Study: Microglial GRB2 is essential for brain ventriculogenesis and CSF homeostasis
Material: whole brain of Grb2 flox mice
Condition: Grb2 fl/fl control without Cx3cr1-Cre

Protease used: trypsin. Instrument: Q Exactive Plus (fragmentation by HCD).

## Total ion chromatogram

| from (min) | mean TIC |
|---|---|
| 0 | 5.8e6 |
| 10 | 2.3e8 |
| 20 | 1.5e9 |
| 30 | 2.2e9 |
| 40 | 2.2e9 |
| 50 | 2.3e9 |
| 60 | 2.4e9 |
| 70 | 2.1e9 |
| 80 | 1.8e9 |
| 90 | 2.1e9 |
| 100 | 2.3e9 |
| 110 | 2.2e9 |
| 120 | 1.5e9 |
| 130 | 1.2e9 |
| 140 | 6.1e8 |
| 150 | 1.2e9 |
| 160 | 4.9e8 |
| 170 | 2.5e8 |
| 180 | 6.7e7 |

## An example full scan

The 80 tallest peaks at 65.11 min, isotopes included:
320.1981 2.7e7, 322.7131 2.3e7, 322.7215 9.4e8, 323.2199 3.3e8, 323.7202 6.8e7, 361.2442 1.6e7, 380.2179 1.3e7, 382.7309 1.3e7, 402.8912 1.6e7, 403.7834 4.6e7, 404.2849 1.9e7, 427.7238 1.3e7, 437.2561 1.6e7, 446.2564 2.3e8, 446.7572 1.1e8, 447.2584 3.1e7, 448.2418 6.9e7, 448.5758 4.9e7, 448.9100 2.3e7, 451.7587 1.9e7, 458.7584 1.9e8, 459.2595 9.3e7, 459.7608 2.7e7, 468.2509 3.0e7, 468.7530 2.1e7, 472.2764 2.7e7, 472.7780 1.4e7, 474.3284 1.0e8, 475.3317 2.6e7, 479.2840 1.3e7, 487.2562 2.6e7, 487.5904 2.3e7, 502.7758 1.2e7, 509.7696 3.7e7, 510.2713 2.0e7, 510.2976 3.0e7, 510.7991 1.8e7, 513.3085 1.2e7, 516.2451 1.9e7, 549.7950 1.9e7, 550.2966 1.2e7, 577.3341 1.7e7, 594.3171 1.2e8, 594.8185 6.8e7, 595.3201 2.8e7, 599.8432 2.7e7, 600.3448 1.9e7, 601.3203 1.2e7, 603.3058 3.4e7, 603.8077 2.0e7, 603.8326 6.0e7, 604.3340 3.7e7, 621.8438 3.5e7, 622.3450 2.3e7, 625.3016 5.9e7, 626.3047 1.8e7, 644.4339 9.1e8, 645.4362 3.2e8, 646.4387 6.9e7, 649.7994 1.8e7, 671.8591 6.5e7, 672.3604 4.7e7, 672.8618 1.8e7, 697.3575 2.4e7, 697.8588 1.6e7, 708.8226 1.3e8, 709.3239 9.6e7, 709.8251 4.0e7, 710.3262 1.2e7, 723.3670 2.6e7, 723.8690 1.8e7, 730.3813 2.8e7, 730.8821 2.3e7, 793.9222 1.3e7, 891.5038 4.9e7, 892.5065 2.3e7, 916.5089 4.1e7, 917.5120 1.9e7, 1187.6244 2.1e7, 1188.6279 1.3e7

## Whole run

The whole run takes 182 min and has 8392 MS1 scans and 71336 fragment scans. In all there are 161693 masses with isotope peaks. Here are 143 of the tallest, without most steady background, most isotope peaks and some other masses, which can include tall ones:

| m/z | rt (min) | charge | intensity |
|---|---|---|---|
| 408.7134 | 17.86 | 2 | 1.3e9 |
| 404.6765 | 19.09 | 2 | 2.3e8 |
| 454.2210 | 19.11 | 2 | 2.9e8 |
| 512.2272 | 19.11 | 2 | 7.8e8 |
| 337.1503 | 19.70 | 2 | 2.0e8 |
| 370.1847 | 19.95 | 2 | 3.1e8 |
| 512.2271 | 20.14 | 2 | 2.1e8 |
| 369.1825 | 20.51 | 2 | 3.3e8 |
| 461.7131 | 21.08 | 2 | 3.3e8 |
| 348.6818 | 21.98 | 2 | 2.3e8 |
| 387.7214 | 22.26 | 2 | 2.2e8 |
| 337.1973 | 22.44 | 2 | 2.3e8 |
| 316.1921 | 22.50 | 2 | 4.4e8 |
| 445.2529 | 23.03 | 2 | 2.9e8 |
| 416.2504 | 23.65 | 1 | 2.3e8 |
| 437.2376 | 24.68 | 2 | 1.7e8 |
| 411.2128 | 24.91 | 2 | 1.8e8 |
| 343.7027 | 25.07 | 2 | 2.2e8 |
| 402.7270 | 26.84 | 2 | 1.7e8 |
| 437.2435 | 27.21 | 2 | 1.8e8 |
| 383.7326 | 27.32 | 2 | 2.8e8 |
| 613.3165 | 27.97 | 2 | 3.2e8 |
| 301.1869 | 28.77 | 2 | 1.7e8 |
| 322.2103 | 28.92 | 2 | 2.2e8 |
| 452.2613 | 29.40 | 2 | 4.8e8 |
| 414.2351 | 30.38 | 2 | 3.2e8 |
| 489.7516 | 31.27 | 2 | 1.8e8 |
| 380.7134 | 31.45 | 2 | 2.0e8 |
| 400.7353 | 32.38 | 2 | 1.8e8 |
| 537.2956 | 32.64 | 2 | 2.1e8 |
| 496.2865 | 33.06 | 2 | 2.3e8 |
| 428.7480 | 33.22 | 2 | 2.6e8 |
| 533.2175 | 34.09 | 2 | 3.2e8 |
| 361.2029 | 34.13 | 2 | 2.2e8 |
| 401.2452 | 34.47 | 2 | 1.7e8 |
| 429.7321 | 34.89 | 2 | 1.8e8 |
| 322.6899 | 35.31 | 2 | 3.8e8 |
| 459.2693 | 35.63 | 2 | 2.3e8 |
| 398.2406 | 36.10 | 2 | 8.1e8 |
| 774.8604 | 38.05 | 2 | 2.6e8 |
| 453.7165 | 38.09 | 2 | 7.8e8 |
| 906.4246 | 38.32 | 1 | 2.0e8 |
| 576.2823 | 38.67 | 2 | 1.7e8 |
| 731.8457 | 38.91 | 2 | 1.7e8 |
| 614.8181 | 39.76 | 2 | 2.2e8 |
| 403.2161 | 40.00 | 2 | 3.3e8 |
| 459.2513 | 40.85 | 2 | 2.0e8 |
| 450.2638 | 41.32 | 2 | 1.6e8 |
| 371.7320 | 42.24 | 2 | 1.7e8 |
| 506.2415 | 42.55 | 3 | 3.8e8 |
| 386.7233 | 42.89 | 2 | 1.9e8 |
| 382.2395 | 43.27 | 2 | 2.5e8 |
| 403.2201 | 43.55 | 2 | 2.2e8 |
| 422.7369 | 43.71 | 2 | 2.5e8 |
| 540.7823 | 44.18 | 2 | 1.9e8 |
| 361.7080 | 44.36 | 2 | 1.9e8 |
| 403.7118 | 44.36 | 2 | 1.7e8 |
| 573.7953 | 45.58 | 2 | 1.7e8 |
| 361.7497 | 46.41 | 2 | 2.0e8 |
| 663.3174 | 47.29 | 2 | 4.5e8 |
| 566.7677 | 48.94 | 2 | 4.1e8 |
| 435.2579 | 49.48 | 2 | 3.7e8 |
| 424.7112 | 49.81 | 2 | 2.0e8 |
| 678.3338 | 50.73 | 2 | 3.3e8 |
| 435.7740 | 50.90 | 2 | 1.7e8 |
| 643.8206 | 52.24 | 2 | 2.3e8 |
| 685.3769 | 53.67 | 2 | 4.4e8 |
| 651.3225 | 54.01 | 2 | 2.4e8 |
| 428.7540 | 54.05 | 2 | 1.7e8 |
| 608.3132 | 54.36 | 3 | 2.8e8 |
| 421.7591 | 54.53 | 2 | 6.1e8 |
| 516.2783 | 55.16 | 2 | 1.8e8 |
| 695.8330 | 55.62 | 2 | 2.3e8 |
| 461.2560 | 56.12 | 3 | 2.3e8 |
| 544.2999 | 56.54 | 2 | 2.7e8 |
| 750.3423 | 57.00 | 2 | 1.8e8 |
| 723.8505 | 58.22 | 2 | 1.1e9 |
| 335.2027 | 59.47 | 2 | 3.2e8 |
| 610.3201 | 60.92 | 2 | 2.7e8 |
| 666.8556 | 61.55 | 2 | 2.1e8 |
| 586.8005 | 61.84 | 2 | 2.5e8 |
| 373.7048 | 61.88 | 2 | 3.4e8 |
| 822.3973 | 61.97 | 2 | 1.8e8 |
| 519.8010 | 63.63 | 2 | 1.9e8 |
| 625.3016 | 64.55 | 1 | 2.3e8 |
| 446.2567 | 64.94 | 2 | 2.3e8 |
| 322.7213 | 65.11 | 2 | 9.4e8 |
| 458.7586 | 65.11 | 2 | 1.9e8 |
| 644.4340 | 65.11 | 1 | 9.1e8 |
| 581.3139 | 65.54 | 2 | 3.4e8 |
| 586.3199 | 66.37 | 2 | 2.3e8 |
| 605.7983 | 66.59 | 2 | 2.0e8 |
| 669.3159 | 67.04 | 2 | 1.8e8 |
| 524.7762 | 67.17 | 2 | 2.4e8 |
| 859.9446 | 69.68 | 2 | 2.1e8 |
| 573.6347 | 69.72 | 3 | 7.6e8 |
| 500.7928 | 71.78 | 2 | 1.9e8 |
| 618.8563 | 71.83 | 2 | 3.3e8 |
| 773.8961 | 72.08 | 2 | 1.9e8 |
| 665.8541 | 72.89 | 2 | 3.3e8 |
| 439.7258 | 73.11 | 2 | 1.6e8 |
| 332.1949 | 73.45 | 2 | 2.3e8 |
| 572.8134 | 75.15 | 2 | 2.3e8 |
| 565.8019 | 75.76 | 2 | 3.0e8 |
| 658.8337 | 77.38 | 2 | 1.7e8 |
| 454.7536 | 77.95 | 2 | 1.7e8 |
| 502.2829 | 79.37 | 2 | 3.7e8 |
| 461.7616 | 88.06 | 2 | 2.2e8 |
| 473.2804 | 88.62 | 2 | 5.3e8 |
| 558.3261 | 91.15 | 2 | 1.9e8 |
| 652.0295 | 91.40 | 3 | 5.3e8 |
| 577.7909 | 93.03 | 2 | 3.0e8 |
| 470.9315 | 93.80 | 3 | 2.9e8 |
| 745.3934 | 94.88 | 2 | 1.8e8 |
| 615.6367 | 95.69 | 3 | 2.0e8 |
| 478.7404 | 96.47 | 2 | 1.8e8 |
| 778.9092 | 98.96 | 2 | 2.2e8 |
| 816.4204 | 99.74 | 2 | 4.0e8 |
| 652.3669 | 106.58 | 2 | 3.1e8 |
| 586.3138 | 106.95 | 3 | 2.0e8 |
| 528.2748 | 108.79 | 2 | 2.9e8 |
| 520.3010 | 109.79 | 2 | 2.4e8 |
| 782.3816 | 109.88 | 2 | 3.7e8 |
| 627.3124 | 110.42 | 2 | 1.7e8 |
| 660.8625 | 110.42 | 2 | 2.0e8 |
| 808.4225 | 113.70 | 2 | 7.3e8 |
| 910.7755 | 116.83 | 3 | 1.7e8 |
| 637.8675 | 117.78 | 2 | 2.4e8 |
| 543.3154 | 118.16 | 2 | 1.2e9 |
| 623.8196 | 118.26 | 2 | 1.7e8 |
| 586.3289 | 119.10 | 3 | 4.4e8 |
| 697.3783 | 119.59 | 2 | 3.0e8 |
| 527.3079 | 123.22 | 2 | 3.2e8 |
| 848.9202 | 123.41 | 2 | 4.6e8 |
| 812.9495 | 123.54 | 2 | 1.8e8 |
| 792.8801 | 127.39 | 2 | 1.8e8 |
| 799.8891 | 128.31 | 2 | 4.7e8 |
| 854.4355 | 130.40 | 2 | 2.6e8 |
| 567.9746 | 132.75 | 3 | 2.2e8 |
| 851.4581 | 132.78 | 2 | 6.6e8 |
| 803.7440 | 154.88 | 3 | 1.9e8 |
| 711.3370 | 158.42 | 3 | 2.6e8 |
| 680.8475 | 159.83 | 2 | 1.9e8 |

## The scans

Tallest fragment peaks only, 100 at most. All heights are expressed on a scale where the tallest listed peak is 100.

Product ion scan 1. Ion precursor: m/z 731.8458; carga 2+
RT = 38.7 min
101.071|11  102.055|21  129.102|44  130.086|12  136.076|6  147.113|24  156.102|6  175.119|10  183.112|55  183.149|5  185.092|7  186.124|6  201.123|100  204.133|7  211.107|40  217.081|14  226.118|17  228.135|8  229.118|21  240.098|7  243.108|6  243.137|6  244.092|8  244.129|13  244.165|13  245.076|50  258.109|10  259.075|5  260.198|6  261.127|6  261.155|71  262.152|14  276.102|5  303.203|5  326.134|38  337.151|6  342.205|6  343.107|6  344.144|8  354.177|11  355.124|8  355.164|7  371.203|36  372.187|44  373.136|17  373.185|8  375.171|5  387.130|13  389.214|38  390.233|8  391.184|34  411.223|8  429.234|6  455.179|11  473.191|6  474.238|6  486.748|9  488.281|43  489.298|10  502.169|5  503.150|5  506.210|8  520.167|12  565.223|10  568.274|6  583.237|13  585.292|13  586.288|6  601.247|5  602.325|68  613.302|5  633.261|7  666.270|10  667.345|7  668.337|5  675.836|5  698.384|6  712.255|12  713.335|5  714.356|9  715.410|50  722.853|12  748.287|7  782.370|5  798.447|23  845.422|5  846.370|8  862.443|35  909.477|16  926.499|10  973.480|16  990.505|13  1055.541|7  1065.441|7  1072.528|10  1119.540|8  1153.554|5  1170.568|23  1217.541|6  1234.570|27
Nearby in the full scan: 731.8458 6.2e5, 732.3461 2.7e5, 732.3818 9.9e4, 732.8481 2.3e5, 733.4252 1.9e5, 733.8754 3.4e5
Interpretation: EVDEQM(ox)LNVQNK
Estimated confidence: 99%
Fragment assignments:
mz,ion
101.071,immonium Q
102.055,a1
129.102,y1-H2O
130.086,y1-NH3
147.113,y1
201.123,a2
211.107,b2-H2O
217.081,internal DE-CO
228.135,internal LN
229.118,b2
240.098,internal EQ-H2O
243.108,internal QN
244.129,y2-NH3
245.076,internal DE
258.109,internal EQ
261.127,internal M(ox)L
261.155,y2
276.102,internal QM(ox)
326.134,b3-H2O
344.144,b3
355.124,internal DEQ-H2O
371.203,y3-H2O
372.187,y3-NH3
373.136,internal DEQ
375.171,internal M(ox)LN
389.214,y3
455.179,b4-H2O
473.191,b4
474.238,internal M(ox)LNV
488.281,y4
520.167,internal DEQM(ox)
583.237,b5-H2O
585.292,y5-NH3
601.247,b5
602.325,y5
698.384,y6-NH3
715.410,y6
748.287,b6
798.447,y7-CH4SO
845.422,y7-NH3
862.443,y7
926.499,y8-CH4SO
973.480,y8-NH3
990.505,y8
1055.541,y9-CH4SO
1119.540,y9
1170.568,y10-CH4SO
1217.541,y10-NH3
1234.570,y10

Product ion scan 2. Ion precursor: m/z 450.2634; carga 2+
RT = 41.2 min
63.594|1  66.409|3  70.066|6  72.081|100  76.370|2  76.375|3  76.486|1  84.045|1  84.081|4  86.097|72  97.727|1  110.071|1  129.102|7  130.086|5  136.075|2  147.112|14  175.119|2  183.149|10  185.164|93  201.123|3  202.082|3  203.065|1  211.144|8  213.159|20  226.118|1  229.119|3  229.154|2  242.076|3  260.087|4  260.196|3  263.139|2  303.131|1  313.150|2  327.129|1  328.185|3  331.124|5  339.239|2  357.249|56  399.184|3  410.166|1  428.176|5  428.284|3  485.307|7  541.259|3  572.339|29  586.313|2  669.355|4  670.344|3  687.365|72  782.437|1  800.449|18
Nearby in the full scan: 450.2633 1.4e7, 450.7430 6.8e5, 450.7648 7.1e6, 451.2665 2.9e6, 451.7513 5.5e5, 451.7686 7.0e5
Interpretation: VLDSGAPIK
Estimated confidence: 99%
Fragment assignments:
mz,ion
70.066,immonium P
72.081,immonium V
84.081,immonium K-NH3
86.097,immonium L/I
129.102,y1-H2O
130.086,y1-NH3
147.112,y1
183.149,internal PI-CO
185.164,a2
201.123,internal LD-CO
203.065,internal DS
211.144,internal PI
213.159,b2
226.118,internal GAP
229.119,internal LD
242.076,internal DSG-H2O
260.087,internal DSG
260.196,y2
313.150,internal SGAP
328.185,b3
331.124,internal DSGA
339.239,y3-H2O
357.249,y3
428.284,y4
485.307,y5
572.339,y6
669.355,y7-H2O
670.344,y7-NH3
687.365,y7
782.437,y8-H2O
800.449,y8

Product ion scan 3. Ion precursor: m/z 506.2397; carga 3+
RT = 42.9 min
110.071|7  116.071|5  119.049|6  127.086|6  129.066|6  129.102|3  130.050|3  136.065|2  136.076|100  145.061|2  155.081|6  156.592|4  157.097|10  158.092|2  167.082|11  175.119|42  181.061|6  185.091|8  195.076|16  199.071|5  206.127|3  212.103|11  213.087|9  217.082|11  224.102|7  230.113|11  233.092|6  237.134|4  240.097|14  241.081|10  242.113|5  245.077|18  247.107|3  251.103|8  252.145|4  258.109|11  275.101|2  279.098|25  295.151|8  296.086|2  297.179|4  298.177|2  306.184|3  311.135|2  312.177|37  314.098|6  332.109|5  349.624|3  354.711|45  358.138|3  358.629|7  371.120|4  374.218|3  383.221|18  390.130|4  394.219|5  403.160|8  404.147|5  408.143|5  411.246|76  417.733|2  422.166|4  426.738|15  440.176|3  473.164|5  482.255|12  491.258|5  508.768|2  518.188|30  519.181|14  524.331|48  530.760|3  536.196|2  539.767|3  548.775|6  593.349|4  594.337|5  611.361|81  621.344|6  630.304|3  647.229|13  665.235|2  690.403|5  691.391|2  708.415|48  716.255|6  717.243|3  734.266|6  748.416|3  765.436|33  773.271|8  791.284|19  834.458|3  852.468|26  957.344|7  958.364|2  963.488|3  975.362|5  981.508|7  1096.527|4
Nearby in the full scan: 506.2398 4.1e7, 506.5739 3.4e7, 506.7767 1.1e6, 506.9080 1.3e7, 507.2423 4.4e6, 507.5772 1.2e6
Interpretation: QEYDESGPSIVHR
Estimated confidence: 99%
Fragment assignments:
mz,ion
110.071,immonium H
127.086,internal GP-CO
136.076,immonium Y
145.061,internal SG
155.081,internal GP
156.592,y2++
157.097,internal PS-CO
158.092,y1-NH3
167.082,internal PS-H2O
175.119,y1
185.091,internal PS
199.071,internal ES-H2O
206.127,y3++
217.082,internal ES
224.102,internal SGP-H2O
230.113,a2
237.134,internal VH
240.097,b2-H2O
241.081,b2-NH3
242.113,internal SGP
245.077,internal DE
251.103,internal YD-CO
258.109,b2
279.098,internal YD
295.151,y2-NH3
297.179,y5-H2O++
298.177,internal PSI
306.184,y5++
312.177,y2
314.098,internal DES-H2O
332.109,internal DES
354.711,y6++
374.218,y7-H2O++
383.221,y7++
390.130,internal EYD-H2O
394.219,y3-NH3
403.160,b3-H2O
404.147,b3-NH3
408.143,internal EYD
411.246,y3
417.733,y8-H2O++
426.738,y8++
482.255,y9-H2O++
491.258,y9++
518.188,b4-H2O
524.331,y4
536.196,b4
539.767,y10-H2O++
548.775,y10++
593.349,y5-H2O
594.337,y5-NH3
611.361,y5
630.304,y11++
647.229,b5-H2O
665.235,b5
690.403,y6-H2O
691.391,y6-NH3
708.415,y6
734.266,b6-H2O
748.416,y7-NH3
765.436,y7
791.284,b7-H2O
834.458,y8-H2O
852.468,y8
975.362,b9-H2O
981.508,y9
1096.527,y10

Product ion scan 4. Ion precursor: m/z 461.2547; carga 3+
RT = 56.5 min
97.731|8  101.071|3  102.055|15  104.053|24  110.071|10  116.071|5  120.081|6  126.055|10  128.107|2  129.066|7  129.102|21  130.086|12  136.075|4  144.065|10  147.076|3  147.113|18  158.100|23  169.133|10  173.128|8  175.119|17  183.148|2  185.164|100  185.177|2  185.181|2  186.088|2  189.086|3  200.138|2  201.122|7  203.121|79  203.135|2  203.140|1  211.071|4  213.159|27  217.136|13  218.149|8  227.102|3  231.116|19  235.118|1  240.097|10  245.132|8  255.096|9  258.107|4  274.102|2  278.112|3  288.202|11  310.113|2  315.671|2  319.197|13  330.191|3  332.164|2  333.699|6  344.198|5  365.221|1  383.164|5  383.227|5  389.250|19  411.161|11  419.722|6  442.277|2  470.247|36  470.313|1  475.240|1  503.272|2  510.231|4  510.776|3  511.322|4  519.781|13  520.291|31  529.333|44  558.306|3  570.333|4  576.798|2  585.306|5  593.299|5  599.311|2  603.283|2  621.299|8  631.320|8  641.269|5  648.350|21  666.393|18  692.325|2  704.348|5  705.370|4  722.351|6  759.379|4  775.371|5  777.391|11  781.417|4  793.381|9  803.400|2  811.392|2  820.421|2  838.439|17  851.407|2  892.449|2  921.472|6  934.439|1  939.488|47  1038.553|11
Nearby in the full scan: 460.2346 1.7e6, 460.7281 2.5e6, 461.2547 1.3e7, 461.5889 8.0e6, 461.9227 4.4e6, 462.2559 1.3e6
Interpretation: VIMVTGDHPITAK
Estimated confidence: 99%
Fragment assignments:
mz,ion
104.053,immonium M
110.071,immonium H
129.102,y1-H2O
130.086,y1-NH3
147.113,y1
185.164,a2
200.138,y2-H2O
201.122,y2-NH3
203.121,internal MV-CO
213.159,b2
217.136,internal IM-CO
218.149,y2
231.116,internal MV
235.118,internal HP
245.132,internal IM
274.102,internal TGD
310.113,internal GDH
319.197,y3
332.164,internal MVT
333.699,y6++
344.198,b3
383.227,internal PITA
411.161,internal TGDH
419.722,y8++
470.247,y9++
510.776,y10-H2O++
511.322,y5-H2O
519.781,y10++
529.333,y5
585.306,y11++
666.393,y6
781.417,y7
820.421,y8-H2O
838.439,y8
921.472,y9-H2O
939.488,y9
1038.553,y10

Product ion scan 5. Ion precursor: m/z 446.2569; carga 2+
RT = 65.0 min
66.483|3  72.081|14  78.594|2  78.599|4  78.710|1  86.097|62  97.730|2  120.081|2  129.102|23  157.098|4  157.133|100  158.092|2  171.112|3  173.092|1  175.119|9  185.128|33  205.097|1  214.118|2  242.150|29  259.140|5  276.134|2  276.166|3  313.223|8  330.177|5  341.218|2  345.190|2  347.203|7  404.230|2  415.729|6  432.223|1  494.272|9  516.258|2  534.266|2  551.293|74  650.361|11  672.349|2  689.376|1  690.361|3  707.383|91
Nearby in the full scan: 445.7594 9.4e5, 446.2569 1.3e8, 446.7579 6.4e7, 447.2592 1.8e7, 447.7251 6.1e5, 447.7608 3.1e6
Interpretation: ALGVGFATR
Estimated confidence: 99%
Fragment assignments:
mz,ion
72.081,immonium V
86.097,immonium L/I
120.081,immonium F
129.102,internal GV-CO
157.098,internal GV
157.133,a2
158.092,y1-NH3
171.112,internal LG
173.092,internal AT
175.119,y1
185.128,b2
205.097,internal GF
214.118,internal GVG
242.150,b3
259.140,y2-NH3
276.134,internal GFA
276.166,y2
313.223,a4
330.177,y3-NH3
341.218,b4
345.190,y7-H2O++
347.203,y3
494.272,y4
534.266,y5-NH3
551.293,y5
650.361,y6
689.376,y7-H2O
690.361,y7-NH3
707.383,y7

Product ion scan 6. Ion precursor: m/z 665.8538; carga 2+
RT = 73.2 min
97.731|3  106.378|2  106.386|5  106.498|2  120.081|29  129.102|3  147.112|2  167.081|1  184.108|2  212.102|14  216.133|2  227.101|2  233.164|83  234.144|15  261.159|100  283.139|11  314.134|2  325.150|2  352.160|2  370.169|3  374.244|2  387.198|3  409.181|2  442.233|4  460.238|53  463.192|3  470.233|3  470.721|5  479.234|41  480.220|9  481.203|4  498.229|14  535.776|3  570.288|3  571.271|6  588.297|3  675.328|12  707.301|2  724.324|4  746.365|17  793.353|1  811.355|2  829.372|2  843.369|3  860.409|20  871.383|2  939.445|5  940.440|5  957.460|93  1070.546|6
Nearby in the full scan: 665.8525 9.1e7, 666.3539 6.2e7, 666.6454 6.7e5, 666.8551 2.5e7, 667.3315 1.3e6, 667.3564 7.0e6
Interpretation: FLIPNASQPESK
Estimated confidence: 99%
Fragment assignments:
mz,ion
120.081,immonium F
129.102,y1-H2O
147.112,y1
184.108,internal PN-CO
212.102,internal PN
216.133,y2-H2O
227.101,internal PE
233.164,a2
234.144,y2
261.159,b2
283.139,internal PNA
314.134,internal PES
370.169,internal PNAS
374.244,b3
460.238,y4
470.233,y9-H2O++
470.721,y9-NH3++
479.234,y9++
498.229,internal PNASQ
535.776,y10++
570.288,y5-H2O
571.271,y5-NH3
588.297,y5
675.328,y6
746.365,y7
860.409,y8
939.445,y9-H2O
940.440,y9-NH3
957.460,y9
1070.546,y10

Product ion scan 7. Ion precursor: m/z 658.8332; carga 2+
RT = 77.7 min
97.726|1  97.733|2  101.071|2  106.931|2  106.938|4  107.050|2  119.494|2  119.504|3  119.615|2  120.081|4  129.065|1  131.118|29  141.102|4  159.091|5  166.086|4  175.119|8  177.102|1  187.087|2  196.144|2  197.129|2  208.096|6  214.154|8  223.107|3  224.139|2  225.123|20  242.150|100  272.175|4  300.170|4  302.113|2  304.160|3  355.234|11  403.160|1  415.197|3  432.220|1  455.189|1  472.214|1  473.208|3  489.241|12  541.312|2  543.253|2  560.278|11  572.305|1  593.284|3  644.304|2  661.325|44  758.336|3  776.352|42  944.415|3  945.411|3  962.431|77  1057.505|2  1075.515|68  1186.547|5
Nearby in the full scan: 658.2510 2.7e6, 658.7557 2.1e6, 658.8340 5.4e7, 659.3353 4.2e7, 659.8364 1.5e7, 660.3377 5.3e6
Interpretation: LQIWDTAGQER
Estimated confidence: 45%
Competing matches: LQLWDTAGQER [45%]
Fragment assignments, assuming the first:
mz,ion
101.071,immonium Q
129.065,internal AG
159.091,immonium W
175.119,y1
214.154,a2
224.139,b2-H2O
225.123,b2-NH3
242.150,b2
272.175,internal IW-CO
300.170,internal IW
302.113,internal WD
304.160,y2
355.234,b3
403.160,internal WDT
415.197,y3-NH3
432.220,y3
472.214,y4-NH3
473.208,y8-NH3++
489.241,y4
541.312,b4
543.253,y5-NH3
560.278,y5
593.284,y10-H2O++
644.304,y6-NH3
661.325,y6
758.336,y7-H2O
776.352,y7
944.415,y8-H2O
945.411,y8-NH3
962.431,y8
1057.505,y9-H2O
1075.515,y9
1186.547,y10-NH3

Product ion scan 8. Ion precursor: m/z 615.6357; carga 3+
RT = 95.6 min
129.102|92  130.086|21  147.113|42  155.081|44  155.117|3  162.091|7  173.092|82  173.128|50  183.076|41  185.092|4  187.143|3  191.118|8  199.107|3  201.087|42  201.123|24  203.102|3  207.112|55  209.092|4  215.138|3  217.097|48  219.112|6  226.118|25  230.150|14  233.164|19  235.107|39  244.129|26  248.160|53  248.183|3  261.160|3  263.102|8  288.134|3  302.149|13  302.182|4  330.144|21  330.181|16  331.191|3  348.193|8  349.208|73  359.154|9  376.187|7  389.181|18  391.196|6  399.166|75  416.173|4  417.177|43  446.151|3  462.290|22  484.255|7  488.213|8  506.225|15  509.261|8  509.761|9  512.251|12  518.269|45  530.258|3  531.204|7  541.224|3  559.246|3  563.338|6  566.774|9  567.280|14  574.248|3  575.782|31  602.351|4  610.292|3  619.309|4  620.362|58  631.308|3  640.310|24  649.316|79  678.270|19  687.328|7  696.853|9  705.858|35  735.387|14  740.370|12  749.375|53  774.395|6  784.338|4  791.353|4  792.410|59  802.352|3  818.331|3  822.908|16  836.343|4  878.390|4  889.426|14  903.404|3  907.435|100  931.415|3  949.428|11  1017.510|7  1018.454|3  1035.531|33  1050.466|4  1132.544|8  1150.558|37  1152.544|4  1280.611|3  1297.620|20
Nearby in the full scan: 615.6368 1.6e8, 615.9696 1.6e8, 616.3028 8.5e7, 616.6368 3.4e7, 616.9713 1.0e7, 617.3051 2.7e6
Interpretation: EAFSLFDKDGDGTITTK
Estimated confidence: 99%
Fragment assignments:
mz,ion
129.102,y1-H2O
130.086,y1-NH3
147.113,y1
173.092,a2
173.128,internal SL-CO
183.076,b2-H2O
185.092,internal TT-H2O
187.143,internal TI-CO
191.118,internal AF-CO
201.087,b2
201.123,internal SL
203.102,internal TT
207.112,internal FS-CO
215.138,internal TI
217.097,internal FS-H2O
219.112,internal AF
230.150,y2-H2O
233.164,internal LF-CO
235.107,internal FS
244.129,internal DK
248.160,y2
261.160,internal LF
263.102,internal FD
330.144,b3-H2O
330.181,internal FSL-H2O
348.193,internal FSL
349.208,y3
359.154,internal DKD
376.187,internal LFD
391.196,internal FDK
417.177,b4-H2O
462.290,y4
506.225,internal FDKD
509.261,y10-H2O++
509.761,y10-NH3++
518.269,y10++
530.258,b5-H2O
563.338,y5
566.774,y11-H2O++
575.782,y11++
602.351,y6-H2O
620.362,y6
640.310,y12-H2O++
649.316,y12++
696.853,y13-H2O++
705.858,y13++
735.387,y7
740.370,y14-H2O++
749.375,y14++
774.395,y8-H2O
792.410,y8
822.908,y15++
889.426,y9-H2O
907.435,y9
1035.531,y10
1132.544,y11-H2O
1150.558,y11
1297.620,y12

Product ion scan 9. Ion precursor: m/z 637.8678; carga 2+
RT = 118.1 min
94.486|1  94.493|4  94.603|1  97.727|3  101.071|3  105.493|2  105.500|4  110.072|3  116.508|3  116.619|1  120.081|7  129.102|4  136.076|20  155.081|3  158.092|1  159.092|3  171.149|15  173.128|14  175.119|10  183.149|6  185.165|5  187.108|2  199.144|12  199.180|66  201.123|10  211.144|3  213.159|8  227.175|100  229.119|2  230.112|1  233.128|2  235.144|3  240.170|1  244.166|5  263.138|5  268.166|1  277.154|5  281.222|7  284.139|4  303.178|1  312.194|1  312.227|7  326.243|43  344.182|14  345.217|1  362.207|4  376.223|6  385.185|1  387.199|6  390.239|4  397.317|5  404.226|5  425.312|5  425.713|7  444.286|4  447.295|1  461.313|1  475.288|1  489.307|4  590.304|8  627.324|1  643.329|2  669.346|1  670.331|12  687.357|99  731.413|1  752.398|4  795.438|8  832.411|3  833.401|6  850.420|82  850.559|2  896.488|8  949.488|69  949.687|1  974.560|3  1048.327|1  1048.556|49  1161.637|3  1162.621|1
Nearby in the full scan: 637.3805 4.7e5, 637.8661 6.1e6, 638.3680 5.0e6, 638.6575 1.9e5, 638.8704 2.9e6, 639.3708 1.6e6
Interpretation: LLVVYPWTQR
Estimated confidence: 99%
Fragment assignments:
mz,ion
101.071,immonium Q
136.076,immonium Y
158.092,y1-NH3
159.092,immonium W
171.149,internal VV-CO
175.119,y1
185.165,internal LV-CO
199.144,internal VV
199.180,a2
213.159,internal LV
227.175,b2
230.112,internal TQ
235.144,internal VY-CO
263.138,internal VY
284.139,internal PW
303.178,y2
312.227,internal LVV
326.243,b3
344.182,y5++
362.207,internal VVY
385.185,internal PWT
387.199,y3-NH3
397.317,a4
404.226,y3
425.312,b4
425.713,y6++
475.288,internal LVVY
590.304,y4
669.346,y5-H2O
670.331,y5-NH3
687.357,y5
832.411,y6-H2O
833.401,y6-NH3
850.420,y6
949.488,y7
1048.556,y8
1161.637,y9

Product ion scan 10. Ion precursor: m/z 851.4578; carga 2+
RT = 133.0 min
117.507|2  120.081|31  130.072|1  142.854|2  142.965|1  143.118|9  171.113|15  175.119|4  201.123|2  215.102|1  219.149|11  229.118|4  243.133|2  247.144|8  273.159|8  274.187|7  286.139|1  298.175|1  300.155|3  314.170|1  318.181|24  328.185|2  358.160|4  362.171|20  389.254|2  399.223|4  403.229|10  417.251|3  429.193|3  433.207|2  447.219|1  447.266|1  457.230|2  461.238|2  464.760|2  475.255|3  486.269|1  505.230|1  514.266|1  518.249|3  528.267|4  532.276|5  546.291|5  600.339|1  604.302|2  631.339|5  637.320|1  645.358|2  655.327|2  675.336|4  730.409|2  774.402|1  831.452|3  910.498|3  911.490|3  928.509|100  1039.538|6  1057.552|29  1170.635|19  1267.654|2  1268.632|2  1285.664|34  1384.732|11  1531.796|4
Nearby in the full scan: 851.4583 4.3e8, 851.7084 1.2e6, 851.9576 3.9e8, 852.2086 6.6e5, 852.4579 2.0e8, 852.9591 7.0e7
Interpretation: AVFVDLEPTVIDEVR
Estimated confidence: 99%
Fragment assignments:
mz,ion
120.081,immonium F
143.118,a2
171.113,b2
175.119,y1
201.123,internal TV
215.102,internal VD
219.149,internal VF-CO
229.118,internal DL
243.133,internal LE
247.144,internal VF
274.187,y2
298.175,internal PTV
318.181,b3
328.185,internal VDL
358.160,internal DLE
362.171,internal FVD
389.254,a4
403.229,y3
417.251,b4
457.230,internal VDLE
461.238,internal VFVD
464.760,y8++
475.255,internal FVDL
514.266,b5-H2O
532.276,b5
631.339,y5
645.358,b6
655.327,internal PTVIDE
730.409,y6
774.402,b7
831.452,y7
910.498,y8-H2O
911.490,y8-NH3
928.509,y8
1039.538,y9-H2O
1057.552,y9
1170.635,y10
1267.654,y11-H2O
1268.632,y11-NH3
1285.664,y11
1384.732,y12
1531.796,y13

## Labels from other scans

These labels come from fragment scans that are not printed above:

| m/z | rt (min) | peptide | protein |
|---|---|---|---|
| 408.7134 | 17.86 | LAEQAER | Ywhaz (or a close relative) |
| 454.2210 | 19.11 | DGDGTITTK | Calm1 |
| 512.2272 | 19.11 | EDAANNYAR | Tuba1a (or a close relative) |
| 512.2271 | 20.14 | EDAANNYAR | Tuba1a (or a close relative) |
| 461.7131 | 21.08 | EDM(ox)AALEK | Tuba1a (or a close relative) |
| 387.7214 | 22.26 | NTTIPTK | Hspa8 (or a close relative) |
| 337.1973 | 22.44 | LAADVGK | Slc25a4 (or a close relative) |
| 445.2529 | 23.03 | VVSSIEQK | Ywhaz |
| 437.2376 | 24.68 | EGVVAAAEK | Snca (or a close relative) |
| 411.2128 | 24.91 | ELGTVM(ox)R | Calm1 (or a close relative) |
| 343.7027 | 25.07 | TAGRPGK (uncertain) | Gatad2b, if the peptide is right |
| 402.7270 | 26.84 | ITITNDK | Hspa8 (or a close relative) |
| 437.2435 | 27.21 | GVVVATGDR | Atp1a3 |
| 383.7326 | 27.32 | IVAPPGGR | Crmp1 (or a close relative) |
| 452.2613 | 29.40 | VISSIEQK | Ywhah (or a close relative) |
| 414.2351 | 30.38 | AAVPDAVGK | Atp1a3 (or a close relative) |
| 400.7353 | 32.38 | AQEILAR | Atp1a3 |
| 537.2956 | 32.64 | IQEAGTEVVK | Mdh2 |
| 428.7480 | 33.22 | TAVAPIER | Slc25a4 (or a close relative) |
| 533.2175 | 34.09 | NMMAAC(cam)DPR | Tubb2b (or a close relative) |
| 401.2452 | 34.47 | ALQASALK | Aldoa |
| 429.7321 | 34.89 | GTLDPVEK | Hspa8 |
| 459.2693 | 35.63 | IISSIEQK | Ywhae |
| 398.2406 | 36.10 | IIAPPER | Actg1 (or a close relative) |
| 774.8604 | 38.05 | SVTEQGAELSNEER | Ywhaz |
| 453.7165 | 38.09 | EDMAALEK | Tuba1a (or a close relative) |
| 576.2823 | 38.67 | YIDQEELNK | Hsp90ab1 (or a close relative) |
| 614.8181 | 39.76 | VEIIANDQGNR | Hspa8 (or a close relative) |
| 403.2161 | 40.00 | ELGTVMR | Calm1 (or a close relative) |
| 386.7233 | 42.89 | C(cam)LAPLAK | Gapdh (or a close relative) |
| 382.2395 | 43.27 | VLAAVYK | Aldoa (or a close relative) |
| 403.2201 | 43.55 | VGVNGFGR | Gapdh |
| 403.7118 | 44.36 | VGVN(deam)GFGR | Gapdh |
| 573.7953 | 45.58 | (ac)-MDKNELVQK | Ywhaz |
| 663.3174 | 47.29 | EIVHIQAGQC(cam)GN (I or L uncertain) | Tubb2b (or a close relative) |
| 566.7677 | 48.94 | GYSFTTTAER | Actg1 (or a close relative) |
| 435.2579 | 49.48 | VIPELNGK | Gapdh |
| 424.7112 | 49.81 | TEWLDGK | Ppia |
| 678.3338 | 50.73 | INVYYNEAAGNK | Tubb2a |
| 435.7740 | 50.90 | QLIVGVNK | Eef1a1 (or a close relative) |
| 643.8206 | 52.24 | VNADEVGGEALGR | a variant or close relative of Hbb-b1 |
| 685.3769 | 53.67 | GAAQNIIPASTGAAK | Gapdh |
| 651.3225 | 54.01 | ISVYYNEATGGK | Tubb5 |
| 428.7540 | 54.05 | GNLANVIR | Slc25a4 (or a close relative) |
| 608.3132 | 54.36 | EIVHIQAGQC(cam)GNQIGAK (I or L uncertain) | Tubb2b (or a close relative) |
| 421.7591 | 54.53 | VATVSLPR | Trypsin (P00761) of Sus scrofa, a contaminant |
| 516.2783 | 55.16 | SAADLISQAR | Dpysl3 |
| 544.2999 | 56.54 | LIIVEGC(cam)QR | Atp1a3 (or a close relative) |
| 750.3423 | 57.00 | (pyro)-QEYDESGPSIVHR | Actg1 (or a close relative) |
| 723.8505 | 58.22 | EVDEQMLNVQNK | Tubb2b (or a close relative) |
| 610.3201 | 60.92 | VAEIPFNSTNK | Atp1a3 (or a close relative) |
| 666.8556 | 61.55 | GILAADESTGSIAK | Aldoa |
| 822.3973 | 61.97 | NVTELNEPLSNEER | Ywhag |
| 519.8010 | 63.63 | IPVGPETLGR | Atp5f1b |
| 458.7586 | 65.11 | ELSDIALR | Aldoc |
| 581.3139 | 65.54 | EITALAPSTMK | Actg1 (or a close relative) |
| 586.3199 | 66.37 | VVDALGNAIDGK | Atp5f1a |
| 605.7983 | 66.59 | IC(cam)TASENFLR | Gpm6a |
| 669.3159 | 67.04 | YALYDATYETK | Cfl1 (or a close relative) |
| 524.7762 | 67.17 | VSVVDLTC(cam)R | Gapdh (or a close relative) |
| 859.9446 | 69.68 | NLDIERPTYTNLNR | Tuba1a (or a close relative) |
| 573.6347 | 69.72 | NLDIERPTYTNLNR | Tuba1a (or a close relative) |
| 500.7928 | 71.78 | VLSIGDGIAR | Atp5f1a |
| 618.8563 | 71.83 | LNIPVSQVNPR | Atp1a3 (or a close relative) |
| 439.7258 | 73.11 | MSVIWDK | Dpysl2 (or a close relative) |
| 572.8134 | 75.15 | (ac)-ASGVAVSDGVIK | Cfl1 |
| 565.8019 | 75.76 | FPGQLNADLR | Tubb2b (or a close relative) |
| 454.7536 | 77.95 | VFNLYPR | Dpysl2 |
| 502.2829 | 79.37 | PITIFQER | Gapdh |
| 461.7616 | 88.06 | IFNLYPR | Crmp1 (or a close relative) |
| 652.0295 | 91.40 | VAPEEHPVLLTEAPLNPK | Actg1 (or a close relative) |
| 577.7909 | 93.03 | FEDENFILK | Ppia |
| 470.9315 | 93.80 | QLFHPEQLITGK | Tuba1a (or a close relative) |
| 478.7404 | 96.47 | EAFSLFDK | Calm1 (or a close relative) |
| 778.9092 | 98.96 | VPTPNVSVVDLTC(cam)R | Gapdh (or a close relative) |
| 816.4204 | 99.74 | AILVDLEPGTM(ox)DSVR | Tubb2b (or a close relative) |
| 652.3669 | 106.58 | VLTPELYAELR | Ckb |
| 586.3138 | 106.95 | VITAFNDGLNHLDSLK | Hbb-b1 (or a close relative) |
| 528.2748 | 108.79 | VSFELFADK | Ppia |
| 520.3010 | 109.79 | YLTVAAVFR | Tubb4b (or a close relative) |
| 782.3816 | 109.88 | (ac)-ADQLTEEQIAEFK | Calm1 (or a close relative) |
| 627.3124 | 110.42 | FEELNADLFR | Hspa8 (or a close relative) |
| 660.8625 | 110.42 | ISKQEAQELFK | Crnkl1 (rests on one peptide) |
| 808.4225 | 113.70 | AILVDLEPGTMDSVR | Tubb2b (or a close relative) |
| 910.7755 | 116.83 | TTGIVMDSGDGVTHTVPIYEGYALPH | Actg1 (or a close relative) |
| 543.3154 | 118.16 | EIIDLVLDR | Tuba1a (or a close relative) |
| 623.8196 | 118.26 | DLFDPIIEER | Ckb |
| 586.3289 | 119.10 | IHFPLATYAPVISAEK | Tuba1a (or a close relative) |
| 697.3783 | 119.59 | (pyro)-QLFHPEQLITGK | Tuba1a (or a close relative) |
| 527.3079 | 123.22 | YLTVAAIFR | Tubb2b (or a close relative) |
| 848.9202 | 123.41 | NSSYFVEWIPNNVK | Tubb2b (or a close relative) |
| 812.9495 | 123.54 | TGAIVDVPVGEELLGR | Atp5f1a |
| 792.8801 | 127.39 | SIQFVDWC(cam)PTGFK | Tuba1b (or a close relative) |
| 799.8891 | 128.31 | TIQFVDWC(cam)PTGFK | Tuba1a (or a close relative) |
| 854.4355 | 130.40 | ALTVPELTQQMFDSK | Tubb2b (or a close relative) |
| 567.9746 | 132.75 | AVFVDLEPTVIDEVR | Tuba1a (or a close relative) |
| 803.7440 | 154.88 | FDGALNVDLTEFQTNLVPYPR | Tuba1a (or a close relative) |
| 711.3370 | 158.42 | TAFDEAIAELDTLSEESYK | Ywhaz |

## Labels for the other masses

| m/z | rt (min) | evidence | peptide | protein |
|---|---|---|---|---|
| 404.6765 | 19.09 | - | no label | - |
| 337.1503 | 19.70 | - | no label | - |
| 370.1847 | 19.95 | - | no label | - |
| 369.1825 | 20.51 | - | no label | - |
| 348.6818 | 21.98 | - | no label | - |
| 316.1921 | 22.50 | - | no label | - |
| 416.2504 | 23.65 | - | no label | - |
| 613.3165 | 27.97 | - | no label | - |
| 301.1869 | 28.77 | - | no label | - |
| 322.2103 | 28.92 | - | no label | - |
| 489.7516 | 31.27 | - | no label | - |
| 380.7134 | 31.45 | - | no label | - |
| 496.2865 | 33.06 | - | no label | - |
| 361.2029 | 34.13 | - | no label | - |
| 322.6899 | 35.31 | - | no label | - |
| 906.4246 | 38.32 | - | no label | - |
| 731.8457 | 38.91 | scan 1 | EVDEQM(ox)LNVQNK | Tubb2b (or a close relative) |
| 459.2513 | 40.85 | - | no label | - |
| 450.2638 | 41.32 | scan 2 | VLDSGAPIK | Atp5f1b |
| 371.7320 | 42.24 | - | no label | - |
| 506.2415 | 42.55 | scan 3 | QEYDESGPSIVHR | Actg1 (or a close relative) |
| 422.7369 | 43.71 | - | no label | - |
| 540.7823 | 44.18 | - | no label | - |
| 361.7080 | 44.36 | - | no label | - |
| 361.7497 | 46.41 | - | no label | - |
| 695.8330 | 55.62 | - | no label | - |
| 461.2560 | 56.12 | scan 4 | VIMVTGDHPITAK | Atp1a3 (or a close relative) |
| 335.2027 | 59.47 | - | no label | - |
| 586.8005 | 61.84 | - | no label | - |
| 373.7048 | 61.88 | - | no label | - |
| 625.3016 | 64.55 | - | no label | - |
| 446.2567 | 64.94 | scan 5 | ALGVGFATR | Fabp7 |
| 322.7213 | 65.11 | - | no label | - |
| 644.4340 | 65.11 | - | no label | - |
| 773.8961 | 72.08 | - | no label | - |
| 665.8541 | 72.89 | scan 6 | FLIPNASQPESK | Ywhaz |
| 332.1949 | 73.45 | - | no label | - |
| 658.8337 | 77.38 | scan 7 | LQIWDTAGQER (I or L uncertain) | Rab1a (or a close relative) |
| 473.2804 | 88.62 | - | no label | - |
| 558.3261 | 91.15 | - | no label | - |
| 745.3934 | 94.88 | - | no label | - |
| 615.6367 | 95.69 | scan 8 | EAFSLFDKDGDGTITTK | Calm1 |
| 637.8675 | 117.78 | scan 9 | LLVVYPWTQR | Hbb-b1 (or a close relative) |
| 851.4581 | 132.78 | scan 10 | AVFVDLEPTVIDEVR | Tuba1a (or a close relative) |
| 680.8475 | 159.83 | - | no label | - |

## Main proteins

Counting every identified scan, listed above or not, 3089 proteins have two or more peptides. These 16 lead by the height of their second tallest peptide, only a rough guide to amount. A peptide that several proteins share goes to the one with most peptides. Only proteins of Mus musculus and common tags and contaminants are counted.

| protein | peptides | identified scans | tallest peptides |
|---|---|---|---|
| Tubulin alpha-1A chain (Tuba1a, P68369) (or a close relative) | 73 | 913 | 1.2e9 1.0e9 8.2e8 |
| Tubulin beta-2B chain (Tubb2b, Q9CWF2) | 77 | 945 | 1.1e9 7.3e8 5.5e8 |
| Actin, cytoplasmic 2 (Actg1, P63260) | 37 | 256 | 8.1e8 5.7e8 5.3e8 |
| 14-3-3 protein zeta/delta (Ywhaz, P63101) | 25 | 120 | 1.3e9 4.7e8 3.3e8 |
| Glyceraldehyde-3-phosphate dehydrogenase (Gapdh, P16858) | 37 | 258 | 4.4e8 3.7e8 3.7e8 |
| Calmodulin-1 (Calm1, P0DP26) | 14 | 64 | 3.7e8 3.3e8 2.9e8 |
| Sodium/potassium-transporting ATPase subunit alpha-3 (Atp1a3, Q6PIC6) | 65 | 325 | 3.3e8 3.2e8 2.7e8 |
| Elongation factor 1-alpha 1 (Eef1a1, P10126) | 28 | 126 | 3.1e8 3.1e8 2.7e8 |
| Peptidyl-prolyl cis-trans isomerase A (Ppia, P17742) | 15 | 90 | 3.0e8 2.9e8 2.0e8 |
| Dihydropyrimidinase-related protein 1 (Crmp1, P97427) | 49 | 208 | 2.8e8 2.4e8 2.2e8 |
| ADP/ATP translocase 1 (Slc25a4, P48962) | 32 | 120 | 2.6e8 2.3e8 1.7e8 |
| Hemoglobin subunit beta-1 (Hbb-b1, P02088) | 18 | 62 | 2.4e8 2.3e8 2.0e8 |
| Heat shock cognate 71 kDa protein (Hspa8, P63017) | 43 | 173 | 2.2e8 2.2e8 2.2e8 |
| Fructose-bisphosphate aldolase A (Aldoa, P05064) | 31 | 124 | 2.5e8 2.1e8 1.7e8 |
| ATP synthase F(1) complex catalytic subunit beta, mitochondrial (Atp5f1b, P56480) | 33 | 242 | 2.2e8 1.9e8 1.6e8 |
| ATP synthase F(1) complex subunit alpha, mitochondrial (Atp5f1a, Q03265) | 41 | 182 | 2.3e8 1.9e8 1.8e8 |